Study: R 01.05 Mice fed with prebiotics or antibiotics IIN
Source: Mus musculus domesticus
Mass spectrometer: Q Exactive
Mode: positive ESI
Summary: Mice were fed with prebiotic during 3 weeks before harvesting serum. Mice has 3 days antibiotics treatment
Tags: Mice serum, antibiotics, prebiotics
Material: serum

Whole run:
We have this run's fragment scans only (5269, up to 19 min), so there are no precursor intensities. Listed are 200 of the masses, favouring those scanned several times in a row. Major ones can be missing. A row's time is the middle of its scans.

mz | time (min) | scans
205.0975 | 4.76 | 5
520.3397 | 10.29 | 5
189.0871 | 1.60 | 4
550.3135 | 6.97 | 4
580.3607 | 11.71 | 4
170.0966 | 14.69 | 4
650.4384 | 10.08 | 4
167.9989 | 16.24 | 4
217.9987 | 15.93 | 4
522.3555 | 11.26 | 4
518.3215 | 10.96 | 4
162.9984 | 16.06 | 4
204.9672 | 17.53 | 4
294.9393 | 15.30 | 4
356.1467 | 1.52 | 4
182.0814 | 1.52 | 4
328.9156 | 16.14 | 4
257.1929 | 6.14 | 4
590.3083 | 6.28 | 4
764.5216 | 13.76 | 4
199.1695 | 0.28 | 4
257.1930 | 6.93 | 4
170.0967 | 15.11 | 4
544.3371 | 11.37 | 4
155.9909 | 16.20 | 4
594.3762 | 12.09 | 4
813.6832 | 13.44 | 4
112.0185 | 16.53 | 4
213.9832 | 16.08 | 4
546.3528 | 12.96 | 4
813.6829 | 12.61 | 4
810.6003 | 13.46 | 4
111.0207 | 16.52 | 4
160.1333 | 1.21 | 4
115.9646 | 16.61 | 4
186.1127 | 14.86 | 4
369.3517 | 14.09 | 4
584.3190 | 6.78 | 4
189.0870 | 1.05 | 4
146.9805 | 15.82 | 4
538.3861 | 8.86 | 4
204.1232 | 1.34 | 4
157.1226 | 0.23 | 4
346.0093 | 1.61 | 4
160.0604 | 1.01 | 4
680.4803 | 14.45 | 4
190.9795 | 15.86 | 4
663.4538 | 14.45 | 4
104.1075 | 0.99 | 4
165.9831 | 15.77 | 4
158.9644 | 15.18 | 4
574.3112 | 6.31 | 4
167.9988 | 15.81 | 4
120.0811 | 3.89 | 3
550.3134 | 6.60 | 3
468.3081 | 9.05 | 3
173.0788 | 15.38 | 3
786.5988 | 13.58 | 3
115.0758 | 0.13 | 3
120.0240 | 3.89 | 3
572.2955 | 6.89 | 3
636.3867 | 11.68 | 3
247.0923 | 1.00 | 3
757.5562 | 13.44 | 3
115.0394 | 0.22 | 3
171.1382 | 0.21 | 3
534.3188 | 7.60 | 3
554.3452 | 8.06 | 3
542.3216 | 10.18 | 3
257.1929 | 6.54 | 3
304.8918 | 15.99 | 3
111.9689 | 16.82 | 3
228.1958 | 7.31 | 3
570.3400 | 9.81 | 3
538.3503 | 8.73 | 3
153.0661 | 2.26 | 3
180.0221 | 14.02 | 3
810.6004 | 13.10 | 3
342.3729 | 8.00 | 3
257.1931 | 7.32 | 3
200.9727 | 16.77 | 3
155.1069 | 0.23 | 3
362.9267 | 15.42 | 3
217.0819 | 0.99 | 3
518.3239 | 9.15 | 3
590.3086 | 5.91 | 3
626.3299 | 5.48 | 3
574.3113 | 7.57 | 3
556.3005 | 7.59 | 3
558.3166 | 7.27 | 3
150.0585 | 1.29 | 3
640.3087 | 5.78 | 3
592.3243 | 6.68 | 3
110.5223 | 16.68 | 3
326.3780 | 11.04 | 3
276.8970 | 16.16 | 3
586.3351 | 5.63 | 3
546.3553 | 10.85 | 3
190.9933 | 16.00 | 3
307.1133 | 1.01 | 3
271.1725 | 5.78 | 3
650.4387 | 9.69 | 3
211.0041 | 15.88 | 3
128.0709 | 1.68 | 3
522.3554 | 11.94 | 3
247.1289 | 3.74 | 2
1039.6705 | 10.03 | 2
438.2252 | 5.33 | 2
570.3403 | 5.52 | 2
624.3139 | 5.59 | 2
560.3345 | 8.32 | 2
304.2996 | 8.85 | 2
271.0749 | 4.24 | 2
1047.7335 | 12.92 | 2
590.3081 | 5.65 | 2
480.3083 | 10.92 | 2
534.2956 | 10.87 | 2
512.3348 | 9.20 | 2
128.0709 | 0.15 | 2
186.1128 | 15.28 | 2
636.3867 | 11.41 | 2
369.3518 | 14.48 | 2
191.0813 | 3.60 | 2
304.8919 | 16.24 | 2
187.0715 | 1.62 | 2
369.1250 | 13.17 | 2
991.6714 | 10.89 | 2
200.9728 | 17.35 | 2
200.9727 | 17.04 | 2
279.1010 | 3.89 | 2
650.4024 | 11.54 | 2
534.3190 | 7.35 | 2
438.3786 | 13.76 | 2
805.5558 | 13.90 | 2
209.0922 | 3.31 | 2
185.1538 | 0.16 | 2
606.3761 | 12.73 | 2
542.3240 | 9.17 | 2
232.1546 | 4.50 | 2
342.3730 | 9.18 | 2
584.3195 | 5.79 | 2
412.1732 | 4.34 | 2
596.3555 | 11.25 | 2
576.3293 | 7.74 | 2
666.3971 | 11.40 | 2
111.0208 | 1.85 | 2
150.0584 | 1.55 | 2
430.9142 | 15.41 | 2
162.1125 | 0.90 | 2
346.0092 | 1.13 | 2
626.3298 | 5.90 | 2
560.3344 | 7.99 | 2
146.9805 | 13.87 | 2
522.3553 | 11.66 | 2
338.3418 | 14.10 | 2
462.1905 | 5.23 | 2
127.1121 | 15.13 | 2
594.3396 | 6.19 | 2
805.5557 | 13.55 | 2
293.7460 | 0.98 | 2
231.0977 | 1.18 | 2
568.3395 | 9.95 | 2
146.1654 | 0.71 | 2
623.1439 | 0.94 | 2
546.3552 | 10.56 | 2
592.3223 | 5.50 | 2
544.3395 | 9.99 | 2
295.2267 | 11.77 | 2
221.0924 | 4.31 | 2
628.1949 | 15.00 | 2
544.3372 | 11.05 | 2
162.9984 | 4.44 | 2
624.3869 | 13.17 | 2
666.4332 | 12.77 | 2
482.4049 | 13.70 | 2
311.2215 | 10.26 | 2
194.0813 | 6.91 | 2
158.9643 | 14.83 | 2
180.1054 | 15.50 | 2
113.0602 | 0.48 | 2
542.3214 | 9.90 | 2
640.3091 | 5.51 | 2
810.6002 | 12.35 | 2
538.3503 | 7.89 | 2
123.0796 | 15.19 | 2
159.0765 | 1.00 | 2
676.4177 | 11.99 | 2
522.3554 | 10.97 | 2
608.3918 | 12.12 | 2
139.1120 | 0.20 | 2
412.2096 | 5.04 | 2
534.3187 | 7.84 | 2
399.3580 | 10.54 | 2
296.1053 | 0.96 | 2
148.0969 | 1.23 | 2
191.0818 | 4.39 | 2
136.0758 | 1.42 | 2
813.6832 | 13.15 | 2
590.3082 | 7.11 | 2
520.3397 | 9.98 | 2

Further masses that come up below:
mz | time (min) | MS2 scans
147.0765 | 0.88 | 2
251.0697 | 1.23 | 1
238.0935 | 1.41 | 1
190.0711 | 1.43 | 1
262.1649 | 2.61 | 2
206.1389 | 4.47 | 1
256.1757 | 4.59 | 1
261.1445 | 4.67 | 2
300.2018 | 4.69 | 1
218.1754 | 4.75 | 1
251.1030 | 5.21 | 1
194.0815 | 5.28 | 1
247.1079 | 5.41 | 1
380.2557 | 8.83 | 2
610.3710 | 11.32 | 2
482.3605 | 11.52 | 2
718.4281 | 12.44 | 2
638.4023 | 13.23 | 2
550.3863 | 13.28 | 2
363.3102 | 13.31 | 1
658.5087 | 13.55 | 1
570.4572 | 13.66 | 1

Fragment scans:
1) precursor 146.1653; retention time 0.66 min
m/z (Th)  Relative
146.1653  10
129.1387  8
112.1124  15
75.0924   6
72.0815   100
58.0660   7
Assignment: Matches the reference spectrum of spermidine. Formula C7H19N3, ion [M+H]+, structure C(CCN)NCCCCN. Belongs to Organonitrogen compounds.

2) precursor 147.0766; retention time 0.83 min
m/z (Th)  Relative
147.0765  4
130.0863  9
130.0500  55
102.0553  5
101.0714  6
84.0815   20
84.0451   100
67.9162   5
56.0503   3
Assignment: [M+H]+ of Glutamine (C5H10N2O3); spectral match. N=C(O)CCC(N)C(=O)O. (Organic acids and derivatives / Carboxylic acids and derivatives)

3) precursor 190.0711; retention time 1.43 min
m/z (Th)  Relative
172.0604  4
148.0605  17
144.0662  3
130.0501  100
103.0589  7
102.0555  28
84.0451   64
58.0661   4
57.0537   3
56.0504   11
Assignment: [M+H]+ of N-acetyl-dl-glutamic acid (C7H11NO5); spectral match. CC(=O)NC(CCC(=O)O)C(=O)O. Class: Organic acids and derivatives / Carboxylic acids and derivatives.

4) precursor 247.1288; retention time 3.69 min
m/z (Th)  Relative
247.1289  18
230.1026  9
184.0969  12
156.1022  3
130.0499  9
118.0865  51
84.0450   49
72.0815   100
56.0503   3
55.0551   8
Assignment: Neutral losses: C5H7NO3 to 118.0865. Likely gamma-glutamylvaline, CC(C)C(NC(=O)CCC(N)C(=O)O)C(=O)O (C10H18N2O5, [M+H]+). Class: Carboxylic acids and derivatives.
Ranked candidates for C10H18N2O5 [M+H]+: gamma-glutamylvaline, CC(C)C(NC(=O)CCC(N)C(=O)O)C(=O)O, p=0.71; 2-amino-5-[[(1S)-1-carboxybutyl]amino]-5-oxopentanoic acid, CCCC(NC(=O)CCC(N)C(=O)O)C(=O)O, p=0.04; none of these, p=0.25

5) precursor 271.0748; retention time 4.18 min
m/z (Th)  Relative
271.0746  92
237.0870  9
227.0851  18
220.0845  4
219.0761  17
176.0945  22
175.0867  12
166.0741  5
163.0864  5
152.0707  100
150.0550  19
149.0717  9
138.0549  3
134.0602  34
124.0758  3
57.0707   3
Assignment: Neutral losses: CO2 to 227.0851. [M+H]+ of C11H14N2O4S; best candidate, uncertain: Cc1ncc(CO)c(C2NC(C(=O)O)CS2)c1O. Class: Carboxylic acids and derivatives.
Ranked candidates for C11H14N2O4S [M+H]+: Cc1ncc(CO)c(C2NC(C(=O)O)CS2)c1O, p=0.55; Cc1ncc(CO)c(C=NC(CS)C(=O)O)c1O (in silico), p=0.07; none of these, p=0.38

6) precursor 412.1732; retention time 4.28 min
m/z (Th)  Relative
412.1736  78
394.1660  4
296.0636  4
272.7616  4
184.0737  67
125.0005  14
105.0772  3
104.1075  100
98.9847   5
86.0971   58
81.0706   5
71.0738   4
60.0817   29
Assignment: A weak lead: LPC 8:2;O2, C16H30NO9P, [M+H]+.

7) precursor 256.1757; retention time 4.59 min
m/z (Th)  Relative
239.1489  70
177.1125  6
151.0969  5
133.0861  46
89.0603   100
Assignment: [M+NH4]+ of C10H22O6: pentaethylene glycol, OCCOCCOCCOCCOCCO. Class: Organooxygen compounds.
Ranked candidates for C10H22O6 [M+NH4]+: pentaethylene glycol, OCCOCCOCCOCCOCCO, p=0.91; none of these, p=0.09

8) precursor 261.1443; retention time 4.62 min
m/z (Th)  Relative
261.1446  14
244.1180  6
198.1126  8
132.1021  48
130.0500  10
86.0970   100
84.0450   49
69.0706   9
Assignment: [M+H]+ of gamma-Glutamylleucine (C11H20N2O5); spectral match. C(=O)(O)C(CC(C)C)NC(=O)CCC(N)C(=O)O A positional isomer or stereoisomer could give the same spectrum. Belongs to Organic acids and derivatives / Carboxylic acids and derivatives.

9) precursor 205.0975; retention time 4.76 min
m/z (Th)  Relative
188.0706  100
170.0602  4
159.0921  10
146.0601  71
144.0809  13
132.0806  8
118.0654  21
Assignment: [M+H]+, C11H12N2O2, NC(Cc1c[nH]c2ccccc12)C(=O)O, Tryptophan [level 2] The spectrum does not separate it from O=C(O)CNCc1c[nH]c2ccccc12. Class: Organoheterocyclic compounds > Indoles and derivatives.

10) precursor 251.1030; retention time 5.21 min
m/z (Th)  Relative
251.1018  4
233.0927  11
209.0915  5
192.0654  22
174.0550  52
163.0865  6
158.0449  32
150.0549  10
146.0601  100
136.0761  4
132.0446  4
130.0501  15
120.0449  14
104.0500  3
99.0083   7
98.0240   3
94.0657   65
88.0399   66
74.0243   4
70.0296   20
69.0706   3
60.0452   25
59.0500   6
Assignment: [M+H]+ of C12H14N2O4; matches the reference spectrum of O=C(CC(NC(C)=O)C(=O)O)c1ccccc1N.

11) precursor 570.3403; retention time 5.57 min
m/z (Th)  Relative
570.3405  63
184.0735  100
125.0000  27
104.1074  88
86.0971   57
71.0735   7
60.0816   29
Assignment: A weak lead: LPC 18:1;O3, C26H52NO10P, [M+H]+. This ion alone may not settle the call.

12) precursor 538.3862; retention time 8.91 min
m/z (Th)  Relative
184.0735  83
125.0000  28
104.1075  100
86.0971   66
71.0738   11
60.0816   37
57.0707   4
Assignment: Lipid: LPC 19:0 (C27H56NO7P, [M+H]+).

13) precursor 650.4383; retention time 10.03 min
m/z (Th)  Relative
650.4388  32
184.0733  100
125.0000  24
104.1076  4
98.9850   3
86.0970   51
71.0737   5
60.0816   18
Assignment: Probably PC 25:1;O, C33H65NO9P, as [M]+.

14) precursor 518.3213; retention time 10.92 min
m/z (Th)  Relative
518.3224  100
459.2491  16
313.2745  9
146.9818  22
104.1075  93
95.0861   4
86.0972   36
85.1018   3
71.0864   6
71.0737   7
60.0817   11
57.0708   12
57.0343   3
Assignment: Lipid LPC 16:0 (C24H50NO7P, [M+Na]+), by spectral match. The spectrum gives chain length, not branching or attachment site. (lysophosphatidylcholine)

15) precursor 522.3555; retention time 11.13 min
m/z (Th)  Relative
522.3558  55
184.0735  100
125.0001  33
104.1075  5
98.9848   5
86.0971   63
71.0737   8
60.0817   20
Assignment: LPC 18:1, C26H52NO7P, [M+H]+; lysophosphatidylcholine by its class-specific fragments.

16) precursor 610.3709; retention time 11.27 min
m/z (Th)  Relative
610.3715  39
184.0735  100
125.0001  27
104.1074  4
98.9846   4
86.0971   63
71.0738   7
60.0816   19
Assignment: A weak lead: PC 21:1;O2, C29H56NO10P, [M+H]+.

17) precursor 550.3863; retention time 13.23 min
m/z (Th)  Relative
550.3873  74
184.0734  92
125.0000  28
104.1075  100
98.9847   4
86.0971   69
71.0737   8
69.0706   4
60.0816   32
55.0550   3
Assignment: [M+H]+ of LPC 20:1, C28H56NO7P (rule-based lipid annotation).

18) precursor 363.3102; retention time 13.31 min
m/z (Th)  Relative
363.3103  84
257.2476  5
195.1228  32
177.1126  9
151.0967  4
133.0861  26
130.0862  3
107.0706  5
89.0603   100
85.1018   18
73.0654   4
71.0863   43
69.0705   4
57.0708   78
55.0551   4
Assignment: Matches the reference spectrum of 3,6,9,12-Tetraoxatetracosan-1-ol. Formula C20H42O5, ion [M+H]+, structure CCCCCCCCCCCCOCCOCCOCCOCCO. Branching and double-bond position are not determined by this spectrum.

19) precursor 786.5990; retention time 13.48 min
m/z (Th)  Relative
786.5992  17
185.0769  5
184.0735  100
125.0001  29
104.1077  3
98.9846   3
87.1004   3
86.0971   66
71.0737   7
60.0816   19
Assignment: Fragments are those of a phosphatidylcholine. Mass fits PC 36:2, C44H84NO8P, as [M+H]+. Only the total of carbons and double bonds is known.

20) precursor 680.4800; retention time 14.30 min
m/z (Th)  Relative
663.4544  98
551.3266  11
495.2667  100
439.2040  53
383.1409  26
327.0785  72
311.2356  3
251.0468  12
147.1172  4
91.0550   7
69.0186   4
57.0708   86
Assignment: Neutral losses: NH3 to 663.4544. Likely Tris(2,4-di-tert-butylphenyl)phosphate, CC(C)(C)c1ccc(OP(=O)(Oc2ccc(C(C)(C)C)cc2C(C)(C)C)Oc2ccc(C(C)(C)C)cc2C(C)(C)C)c(C(C)(C)C)c1 (C42H63O4P, [M+NH4]+). Class: Organic phosphoric acids and derivatives.
Ranked candidates for C42H63O4P [M+NH4]+: Tris(2,4-di-tert-butylphenyl)phosphate, CC(C)(C)c1ccc(OP(=O)(Oc2ccc(C(C)(C)C)cc2C(C)(C)C)Oc2ccc(C(C)(C)C)cc2C(C)(C)C)c(C(C)(C)C)c1, p=0.73; none of these, p=0.27

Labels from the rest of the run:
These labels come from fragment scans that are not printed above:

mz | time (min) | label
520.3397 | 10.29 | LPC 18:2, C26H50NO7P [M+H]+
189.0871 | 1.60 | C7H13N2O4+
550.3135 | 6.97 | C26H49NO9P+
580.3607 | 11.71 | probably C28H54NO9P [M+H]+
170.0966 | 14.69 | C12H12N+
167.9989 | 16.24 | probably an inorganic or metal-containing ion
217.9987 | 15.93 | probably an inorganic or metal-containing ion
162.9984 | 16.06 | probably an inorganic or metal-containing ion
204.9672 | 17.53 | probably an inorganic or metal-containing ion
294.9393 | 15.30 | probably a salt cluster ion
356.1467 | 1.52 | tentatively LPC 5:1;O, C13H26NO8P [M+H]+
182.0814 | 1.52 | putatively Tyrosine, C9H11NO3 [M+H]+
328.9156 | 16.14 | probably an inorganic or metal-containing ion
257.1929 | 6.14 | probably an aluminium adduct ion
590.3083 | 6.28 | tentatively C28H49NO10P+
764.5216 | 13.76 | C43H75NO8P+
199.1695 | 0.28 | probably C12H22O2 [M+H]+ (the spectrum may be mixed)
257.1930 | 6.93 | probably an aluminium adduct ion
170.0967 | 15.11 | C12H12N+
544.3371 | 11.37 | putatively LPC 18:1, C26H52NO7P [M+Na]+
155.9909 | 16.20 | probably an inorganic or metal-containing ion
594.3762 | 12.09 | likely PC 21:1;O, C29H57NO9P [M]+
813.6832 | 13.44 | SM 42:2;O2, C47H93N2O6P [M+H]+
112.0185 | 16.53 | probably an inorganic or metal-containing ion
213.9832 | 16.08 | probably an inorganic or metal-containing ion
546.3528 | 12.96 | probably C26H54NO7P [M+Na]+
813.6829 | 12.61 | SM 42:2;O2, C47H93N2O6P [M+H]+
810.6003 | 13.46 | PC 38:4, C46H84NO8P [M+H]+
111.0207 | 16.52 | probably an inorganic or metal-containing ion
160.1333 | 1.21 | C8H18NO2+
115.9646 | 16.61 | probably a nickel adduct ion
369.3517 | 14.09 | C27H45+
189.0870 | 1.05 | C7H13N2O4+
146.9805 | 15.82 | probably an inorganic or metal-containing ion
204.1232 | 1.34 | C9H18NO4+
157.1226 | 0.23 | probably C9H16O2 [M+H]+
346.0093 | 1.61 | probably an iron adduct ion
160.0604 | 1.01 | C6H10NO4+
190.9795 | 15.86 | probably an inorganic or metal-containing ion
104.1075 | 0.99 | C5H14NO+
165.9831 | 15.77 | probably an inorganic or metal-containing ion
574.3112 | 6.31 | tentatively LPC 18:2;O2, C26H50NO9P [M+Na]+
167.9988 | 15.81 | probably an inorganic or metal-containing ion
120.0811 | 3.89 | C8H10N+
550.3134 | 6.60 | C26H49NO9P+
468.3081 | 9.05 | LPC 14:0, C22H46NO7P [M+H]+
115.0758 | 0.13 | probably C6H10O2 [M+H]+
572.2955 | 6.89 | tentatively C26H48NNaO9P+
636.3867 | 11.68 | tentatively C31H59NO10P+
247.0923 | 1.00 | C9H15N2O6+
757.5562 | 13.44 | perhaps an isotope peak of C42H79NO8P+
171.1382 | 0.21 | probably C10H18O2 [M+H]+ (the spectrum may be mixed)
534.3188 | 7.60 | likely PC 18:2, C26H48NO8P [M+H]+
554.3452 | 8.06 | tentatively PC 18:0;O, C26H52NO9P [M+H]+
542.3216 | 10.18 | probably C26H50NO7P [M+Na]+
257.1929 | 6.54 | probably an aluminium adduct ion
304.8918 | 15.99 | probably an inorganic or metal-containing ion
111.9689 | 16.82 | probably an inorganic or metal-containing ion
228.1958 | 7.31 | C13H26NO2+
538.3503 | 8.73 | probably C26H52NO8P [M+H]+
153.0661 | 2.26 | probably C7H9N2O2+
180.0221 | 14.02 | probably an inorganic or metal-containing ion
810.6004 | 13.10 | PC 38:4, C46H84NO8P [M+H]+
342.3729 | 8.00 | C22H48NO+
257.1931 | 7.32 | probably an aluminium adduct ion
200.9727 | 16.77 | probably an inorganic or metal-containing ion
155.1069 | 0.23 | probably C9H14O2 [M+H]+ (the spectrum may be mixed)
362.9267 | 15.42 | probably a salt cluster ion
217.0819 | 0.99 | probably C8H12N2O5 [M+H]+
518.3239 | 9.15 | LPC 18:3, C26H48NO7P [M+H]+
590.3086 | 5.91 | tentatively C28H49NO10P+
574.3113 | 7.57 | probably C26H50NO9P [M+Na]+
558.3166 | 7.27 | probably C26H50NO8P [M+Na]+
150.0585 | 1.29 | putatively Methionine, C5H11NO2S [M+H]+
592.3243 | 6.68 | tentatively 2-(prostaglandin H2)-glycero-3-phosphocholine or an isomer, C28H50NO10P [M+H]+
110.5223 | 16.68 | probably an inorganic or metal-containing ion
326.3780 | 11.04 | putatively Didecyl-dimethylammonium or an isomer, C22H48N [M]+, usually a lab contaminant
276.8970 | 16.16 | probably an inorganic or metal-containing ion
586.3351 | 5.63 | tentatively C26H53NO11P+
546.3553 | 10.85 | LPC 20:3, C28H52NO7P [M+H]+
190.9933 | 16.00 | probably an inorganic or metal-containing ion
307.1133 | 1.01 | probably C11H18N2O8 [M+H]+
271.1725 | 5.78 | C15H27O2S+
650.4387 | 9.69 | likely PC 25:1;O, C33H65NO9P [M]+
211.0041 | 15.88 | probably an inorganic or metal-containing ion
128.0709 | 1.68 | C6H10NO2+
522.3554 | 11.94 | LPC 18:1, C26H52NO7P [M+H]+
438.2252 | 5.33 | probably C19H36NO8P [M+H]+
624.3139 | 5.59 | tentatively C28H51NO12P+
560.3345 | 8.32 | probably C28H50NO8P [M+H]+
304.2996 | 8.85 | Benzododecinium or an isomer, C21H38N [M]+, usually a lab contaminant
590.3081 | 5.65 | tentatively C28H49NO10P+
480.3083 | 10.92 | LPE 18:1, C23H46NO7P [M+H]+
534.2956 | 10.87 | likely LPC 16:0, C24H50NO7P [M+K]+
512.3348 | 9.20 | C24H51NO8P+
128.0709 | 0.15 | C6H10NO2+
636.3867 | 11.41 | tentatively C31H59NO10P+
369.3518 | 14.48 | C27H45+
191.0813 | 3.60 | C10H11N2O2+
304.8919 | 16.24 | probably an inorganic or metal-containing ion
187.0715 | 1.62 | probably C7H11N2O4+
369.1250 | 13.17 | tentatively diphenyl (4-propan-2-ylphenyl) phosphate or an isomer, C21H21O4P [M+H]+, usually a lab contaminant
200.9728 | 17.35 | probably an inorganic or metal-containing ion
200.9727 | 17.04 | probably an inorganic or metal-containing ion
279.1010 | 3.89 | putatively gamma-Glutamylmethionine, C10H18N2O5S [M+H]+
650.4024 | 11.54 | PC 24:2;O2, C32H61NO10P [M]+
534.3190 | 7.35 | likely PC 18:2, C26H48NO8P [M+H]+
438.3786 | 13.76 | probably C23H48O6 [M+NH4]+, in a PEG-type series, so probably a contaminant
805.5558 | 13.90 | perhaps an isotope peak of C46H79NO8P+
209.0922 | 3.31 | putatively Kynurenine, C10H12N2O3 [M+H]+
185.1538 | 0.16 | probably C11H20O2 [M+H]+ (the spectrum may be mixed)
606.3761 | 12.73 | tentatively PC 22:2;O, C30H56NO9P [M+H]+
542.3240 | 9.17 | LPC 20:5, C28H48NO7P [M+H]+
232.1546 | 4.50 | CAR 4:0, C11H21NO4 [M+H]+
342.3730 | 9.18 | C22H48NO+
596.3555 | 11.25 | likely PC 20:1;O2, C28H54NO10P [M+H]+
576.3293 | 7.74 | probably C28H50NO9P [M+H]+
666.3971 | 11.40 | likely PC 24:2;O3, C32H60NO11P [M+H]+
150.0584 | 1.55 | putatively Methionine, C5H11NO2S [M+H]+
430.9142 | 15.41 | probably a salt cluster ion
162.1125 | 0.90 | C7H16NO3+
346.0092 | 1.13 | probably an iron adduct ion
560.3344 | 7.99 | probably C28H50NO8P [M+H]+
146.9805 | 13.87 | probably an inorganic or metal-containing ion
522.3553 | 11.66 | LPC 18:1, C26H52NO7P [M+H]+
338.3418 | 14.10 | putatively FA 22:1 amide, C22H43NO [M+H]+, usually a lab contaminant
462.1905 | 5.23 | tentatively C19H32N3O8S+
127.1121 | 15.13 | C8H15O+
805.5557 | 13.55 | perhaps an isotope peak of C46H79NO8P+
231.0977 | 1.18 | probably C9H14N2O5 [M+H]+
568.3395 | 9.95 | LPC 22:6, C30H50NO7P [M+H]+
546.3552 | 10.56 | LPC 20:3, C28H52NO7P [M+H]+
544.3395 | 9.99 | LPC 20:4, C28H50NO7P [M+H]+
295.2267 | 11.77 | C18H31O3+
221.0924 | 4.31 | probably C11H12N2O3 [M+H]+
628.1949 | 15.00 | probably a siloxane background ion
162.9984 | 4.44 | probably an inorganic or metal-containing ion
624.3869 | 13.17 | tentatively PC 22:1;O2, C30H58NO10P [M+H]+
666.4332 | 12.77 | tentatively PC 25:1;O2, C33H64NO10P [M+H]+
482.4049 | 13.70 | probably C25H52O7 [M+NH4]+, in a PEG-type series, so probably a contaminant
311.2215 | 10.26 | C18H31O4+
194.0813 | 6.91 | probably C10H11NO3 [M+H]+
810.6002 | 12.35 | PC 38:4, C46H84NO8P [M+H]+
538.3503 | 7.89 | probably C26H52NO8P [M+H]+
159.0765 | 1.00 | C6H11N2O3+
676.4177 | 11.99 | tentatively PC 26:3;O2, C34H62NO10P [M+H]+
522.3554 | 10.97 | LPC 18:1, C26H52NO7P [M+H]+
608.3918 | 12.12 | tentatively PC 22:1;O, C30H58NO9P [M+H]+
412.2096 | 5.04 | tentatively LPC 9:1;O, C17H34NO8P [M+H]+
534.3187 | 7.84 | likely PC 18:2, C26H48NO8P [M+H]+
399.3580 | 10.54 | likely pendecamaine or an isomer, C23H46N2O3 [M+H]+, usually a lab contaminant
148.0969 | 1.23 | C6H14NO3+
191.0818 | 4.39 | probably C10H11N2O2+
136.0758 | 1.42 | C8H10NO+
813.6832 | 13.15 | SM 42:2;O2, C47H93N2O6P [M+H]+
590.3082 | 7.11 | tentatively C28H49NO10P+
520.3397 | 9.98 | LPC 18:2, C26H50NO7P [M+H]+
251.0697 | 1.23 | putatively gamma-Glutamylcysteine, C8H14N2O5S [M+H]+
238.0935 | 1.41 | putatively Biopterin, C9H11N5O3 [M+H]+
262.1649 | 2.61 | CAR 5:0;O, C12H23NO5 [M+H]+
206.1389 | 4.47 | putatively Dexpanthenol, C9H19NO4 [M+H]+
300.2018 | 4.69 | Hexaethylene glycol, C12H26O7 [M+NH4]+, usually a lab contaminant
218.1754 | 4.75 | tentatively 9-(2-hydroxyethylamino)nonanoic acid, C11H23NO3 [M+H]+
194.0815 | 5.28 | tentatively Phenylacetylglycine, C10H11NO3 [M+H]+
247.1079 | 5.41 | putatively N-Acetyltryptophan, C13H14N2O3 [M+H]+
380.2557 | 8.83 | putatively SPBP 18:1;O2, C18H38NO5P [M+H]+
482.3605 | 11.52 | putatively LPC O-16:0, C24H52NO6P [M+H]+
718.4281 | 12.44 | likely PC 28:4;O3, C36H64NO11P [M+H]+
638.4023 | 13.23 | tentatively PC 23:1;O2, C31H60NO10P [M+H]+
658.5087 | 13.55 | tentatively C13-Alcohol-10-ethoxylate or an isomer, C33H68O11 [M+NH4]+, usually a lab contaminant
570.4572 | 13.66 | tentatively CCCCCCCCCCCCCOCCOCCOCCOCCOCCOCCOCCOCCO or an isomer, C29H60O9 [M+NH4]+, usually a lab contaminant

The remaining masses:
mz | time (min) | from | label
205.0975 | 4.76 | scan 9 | putatively Tryptophan or an isomer, C11H12N2O2 [M+H]+
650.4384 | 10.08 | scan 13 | likely PC 25:1;O, C33H65NO9P [M]+
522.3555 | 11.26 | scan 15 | LPC 18:1, C26H52NO7P [M+H]+
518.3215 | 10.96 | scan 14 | putatively LPC 16:0, C24H50NO7P [M+Na]+
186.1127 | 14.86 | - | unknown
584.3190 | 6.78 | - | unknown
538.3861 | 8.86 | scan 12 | LPC 19:0, C27H56NO7P [M+H]+
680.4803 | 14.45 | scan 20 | likely Tris(2,4-di-tert-butylphenyl)phosphate, C42H63O4P [M+NH4]+, usually a lab contaminant
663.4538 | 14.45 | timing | probably [M+H]+ of the molecule that gives 680.4803 (likely Tris(2,4-di-tert-butylphenyl)phosphate), usually a lab contaminant
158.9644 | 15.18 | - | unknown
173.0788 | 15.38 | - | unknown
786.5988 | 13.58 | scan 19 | PC 36:2, C44H84NO8P [M+H]+
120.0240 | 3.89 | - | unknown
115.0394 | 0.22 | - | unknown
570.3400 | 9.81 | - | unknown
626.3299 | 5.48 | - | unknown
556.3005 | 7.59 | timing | probably [M+Na]+ of the molecule that gives 534.3188 (likely PC 18:2)
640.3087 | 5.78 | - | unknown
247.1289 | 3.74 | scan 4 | likely gamma-glutamylvaline, C10H18N2O5 [M+H]+
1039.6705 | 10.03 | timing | probably [2M+H]+ of the molecule that gives 520.3397 (LPC 18:2)
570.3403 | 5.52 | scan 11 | tentatively LPC 18:1;O3, C26H52NO10P [M+H]+
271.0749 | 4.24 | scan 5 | tentatively Cc1ncc(CO)c(C2NC(C(=O)O)CS2)c1O, C11H14N2O4S [M+H]+
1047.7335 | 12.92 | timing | probably [2M+H]+ of the molecule that gives 546.3528 (C26H54NO7P)
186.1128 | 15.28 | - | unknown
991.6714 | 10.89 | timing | probably [2M+H]+ of the molecule that gives 518.3215 (putatively LPC 16:0)
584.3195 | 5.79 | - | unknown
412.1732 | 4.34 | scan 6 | tentatively LPC 8:2;O2, C16H30NO9P [M+H]+
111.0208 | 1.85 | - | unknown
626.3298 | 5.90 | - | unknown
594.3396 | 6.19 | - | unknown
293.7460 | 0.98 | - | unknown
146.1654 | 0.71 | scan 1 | putatively spermidine, C7H19N3 [M+H]+
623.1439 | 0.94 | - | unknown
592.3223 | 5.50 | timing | probably [M+Na]+ of the molecule that gives 570.3403 (tentatively LPC 18:1;O3)
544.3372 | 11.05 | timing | probably [M+Na]+ of the molecule that gives 522.3554 (LPC 18:1)
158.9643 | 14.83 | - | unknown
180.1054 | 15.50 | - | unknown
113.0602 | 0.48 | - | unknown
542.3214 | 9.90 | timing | probably [M+Na]+ of the molecule that gives 520.3397 (LPC 18:2)
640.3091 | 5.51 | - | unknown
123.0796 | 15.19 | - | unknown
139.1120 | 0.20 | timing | probably [M+H-H2O]+ of the molecule that gives 157.1226 (C9H16O2)
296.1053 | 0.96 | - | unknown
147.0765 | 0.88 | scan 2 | putatively Glutamine, C5H10N2O3 [M+H]+
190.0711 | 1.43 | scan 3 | putatively N-acetyl-dl-glutamic acid, C7H11NO5 [M+H]+
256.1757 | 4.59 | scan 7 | pentaethylene glycol, C10H22O6 [M+NH4]+, usually a lab contaminant
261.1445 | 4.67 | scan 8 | putatively gamma-Glutamylleucine or an isomer, C11H20N2O5 [M+H]+
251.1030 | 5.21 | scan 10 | putatively CC(=O)NC(CC(=O)c1ccccc1N)C(=O)O, C12H14N2O4 [M+H]+
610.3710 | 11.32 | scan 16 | tentatively PC 21:1;O2, C29H56NO10P [M+H]+
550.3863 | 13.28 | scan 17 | LPC 20:1, C28H56NO7P [M+H]+
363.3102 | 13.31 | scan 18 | putatively 3,6,9,12-Tetraoxatetracosan-1-ol or an isomer, C20H42O5 [M+H]+, usually a lab contaminant

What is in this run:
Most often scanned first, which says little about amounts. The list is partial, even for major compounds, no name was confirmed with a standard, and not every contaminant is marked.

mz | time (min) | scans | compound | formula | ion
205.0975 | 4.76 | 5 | putatively Tryptophan or an isomer | C11H12N2O2 | [M+H]+
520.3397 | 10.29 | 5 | LPC 18:2 | C26H50NO7P | [M+H]+
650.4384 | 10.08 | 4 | likely PC 25:1;O | C33H65NO9P | [M]+
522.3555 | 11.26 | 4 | LPC 18:1 | C26H52NO7P | [M+H]+
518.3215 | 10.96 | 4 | putatively LPC 16:0 | C24H50NO7P | [M+Na]+
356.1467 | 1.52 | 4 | tentatively LPC 5:1;O | C13H26NO8P | [M+H]+
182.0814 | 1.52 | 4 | putatively Tyrosine | C9H11NO3 | [M+H]+
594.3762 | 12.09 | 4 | likely PC 21:1;O | C29H57NO9P | [M]+
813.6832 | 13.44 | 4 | SM 42:2;O2 | C47H93N2O6P | [M+H]+
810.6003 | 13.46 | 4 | PC 38:4 | C46H84NO8P | [M+H]+
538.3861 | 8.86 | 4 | LPC 19:0 | C27H56NO7P | [M+H]+
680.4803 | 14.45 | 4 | likely Tris(2,4-di-tert-butylphenyl)phosphate, usually a lab contaminant | C42H63O4P | [M+NH4]+
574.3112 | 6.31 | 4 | tentatively LPC 18:2;O2 | C26H50NO9P | [M+Na]+
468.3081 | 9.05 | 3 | LPC 14:0 | C22H46NO7P | [M+H]+
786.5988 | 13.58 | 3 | PC 36:2 | C44H84NO8P | [M+H]+
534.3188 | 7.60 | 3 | likely PC 18:2 | C26H48NO8P | [M+H]+
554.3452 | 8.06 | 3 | tentatively PC 18:0;O | C26H52NO9P | [M+H]+
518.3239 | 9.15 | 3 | LPC 18:3 | C26H48NO7P | [M+H]+
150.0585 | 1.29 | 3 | putatively Methionine | C5H11NO2S | [M+H]+
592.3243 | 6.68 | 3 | tentatively 2-(prostaglandin H2)-glycero-3-phosphocholine or an isomer | C28H50NO10P | [M+H]+
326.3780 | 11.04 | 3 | putatively Didecyl-dimethylammonium or an isomer, usually a lab contaminant | C22H48N | [M]+
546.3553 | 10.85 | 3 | LPC 20:3 | C28H52NO7P | [M+H]+
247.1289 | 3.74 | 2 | likely gamma-glutamylvaline | C10H18N2O5 | [M+H]+
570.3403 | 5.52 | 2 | tentatively LPC 18:1;O3 | C26H52NO10P | [M+H]+
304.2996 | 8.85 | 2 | Benzododecinium or an isomer, usually a lab contaminant | C21H38N | [M]+
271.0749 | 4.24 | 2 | tentatively Cc1ncc(CO)c(C2NC(C(=O)O)CS2)c1O | C11H14N2O4S | [M+H]+
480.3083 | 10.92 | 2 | LPE 18:1 | C23H46NO7P | [M+H]+
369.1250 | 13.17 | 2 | tentatively diphenyl (4-propan-2-ylphenyl) phosphate or an isomer, usually a lab contaminant | C21H21O4P | [M+H]+
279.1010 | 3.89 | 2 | putatively gamma-Glutamylmethionine | C10H18N2O5S | [M+H]+
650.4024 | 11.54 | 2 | PC 24:2;O2 | C32H61NO10P | [M]+
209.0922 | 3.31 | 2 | putatively Kynurenine | C10H12N2O3 | [M+H]+
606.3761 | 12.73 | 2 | tentatively PC 22:2;O | C30H56NO9P | [M+H]+
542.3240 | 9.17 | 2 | LPC 20:5 | C28H48NO7P | [M+H]+
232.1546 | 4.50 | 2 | CAR 4:0 | C11H21NO4 | [M+H]+
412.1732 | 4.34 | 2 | tentatively LPC 8:2;O2 | C16H30NO9P | [M+H]+
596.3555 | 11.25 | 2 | likely PC 20:1;O2 | C28H54NO10P | [M+H]+
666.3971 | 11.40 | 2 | likely PC 24:2;O3 | C32H60NO11P | [M+H]+
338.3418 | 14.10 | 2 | putatively FA 22:1 amide, usually a lab contaminant | C22H43NO | [M+H]+
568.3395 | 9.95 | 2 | LPC 22:6 | C30H50NO7P | [M+H]+
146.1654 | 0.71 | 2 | putatively spermidine | C7H19N3 | [M+H]+
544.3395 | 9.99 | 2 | LPC 20:4 | C28H50NO7P | [M+H]+
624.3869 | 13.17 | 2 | tentatively PC 22:1;O2 | C30H58NO10P | [M+H]+
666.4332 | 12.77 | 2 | tentatively PC 25:1;O2 | C33H64NO10P | [M+H]+
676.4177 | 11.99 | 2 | tentatively PC 26:3;O2 | C34H62NO10P | [M+H]+
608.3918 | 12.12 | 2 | tentatively PC 22:1;O | C30H58NO9P | [M+H]+
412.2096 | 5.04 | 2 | tentatively LPC 9:1;O | C17H34NO8P | [M+H]+
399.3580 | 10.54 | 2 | likely pendecamaine or an isomer, usually a lab contaminant | C23H46N2O3 | [M+H]+
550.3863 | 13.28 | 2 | LPC 20:1 | C28H56NO7P | [M+H]+
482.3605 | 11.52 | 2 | putatively LPC O-16:0 | C24H52NO6P | [M+H]+
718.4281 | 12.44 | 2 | likely PC 28:4;O3 | C36H64NO11P | [M+H]+
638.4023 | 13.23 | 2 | tentatively PC 23:1;O2 | C31H60NO10P | [M+H]+
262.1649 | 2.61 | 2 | CAR 5:0;O | C12H23NO5 | [M+H]+
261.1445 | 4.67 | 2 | putatively gamma-Glutamylleucine or an isomer | C11H20N2O5 | [M+H]+
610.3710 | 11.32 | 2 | tentatively PC 21:1;O2 | C29H56NO10P | [M+H]+
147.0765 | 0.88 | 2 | putatively Glutamine | C5H10N2O3 | [M+H]+
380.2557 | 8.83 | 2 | putatively SPBP 18:1;O2 | C18H38NO5P | [M+H]+
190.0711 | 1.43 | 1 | putatively N-acetyl-dl-glutamic acid | C7H11NO5 | [M+H]+
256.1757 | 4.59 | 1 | pentaethylene glycol, usually a lab contaminant | C10H22O6 | [M+NH4]+
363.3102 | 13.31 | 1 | putatively 3,6,9,12-Tetraoxatetracosan-1-ol or an isomer, usually a lab contaminant | C20H42O5 | [M+H]+
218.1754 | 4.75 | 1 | tentatively 9-(2-hydroxyethylamino)nonanoic acid | C11H23NO3 | [M+H]+
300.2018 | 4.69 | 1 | Hexaethylene glycol, usually a lab contaminant | C12H26O7 | [M+NH4]+
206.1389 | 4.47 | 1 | putatively Dexpanthenol | C9H19NO4 | [M+H]+
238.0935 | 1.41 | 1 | putatively Biopterin | C9H11N5O3 | [M+H]+
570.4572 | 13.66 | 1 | tentatively CCCCCCCCCCCCCOCCOCCOCCOCCOCCOCCOCCOCCO or an isomer, usually a lab contaminant | C29H60O9 | [M+NH4]+
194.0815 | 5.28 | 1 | tentatively Phenylacetylglycine | C10H11NO3 | [M+H]+
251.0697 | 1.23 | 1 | putatively gamma-Glutamylcysteine | C8H14N2O5S | [M+H]+
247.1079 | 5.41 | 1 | putatively N-Acetyltryptophan | C13H14N2O3 | [M+H]+
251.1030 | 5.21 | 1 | putatively CC(=O)NC(CC(=O)c1ccccc1N)C(=O)O | C12H14N2O4 | [M+H]+
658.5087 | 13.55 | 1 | tentatively C13-Alcohol-10-ethoxylate or an isomer, usually a lab contaminant | C33H68O11 | [M+NH4]+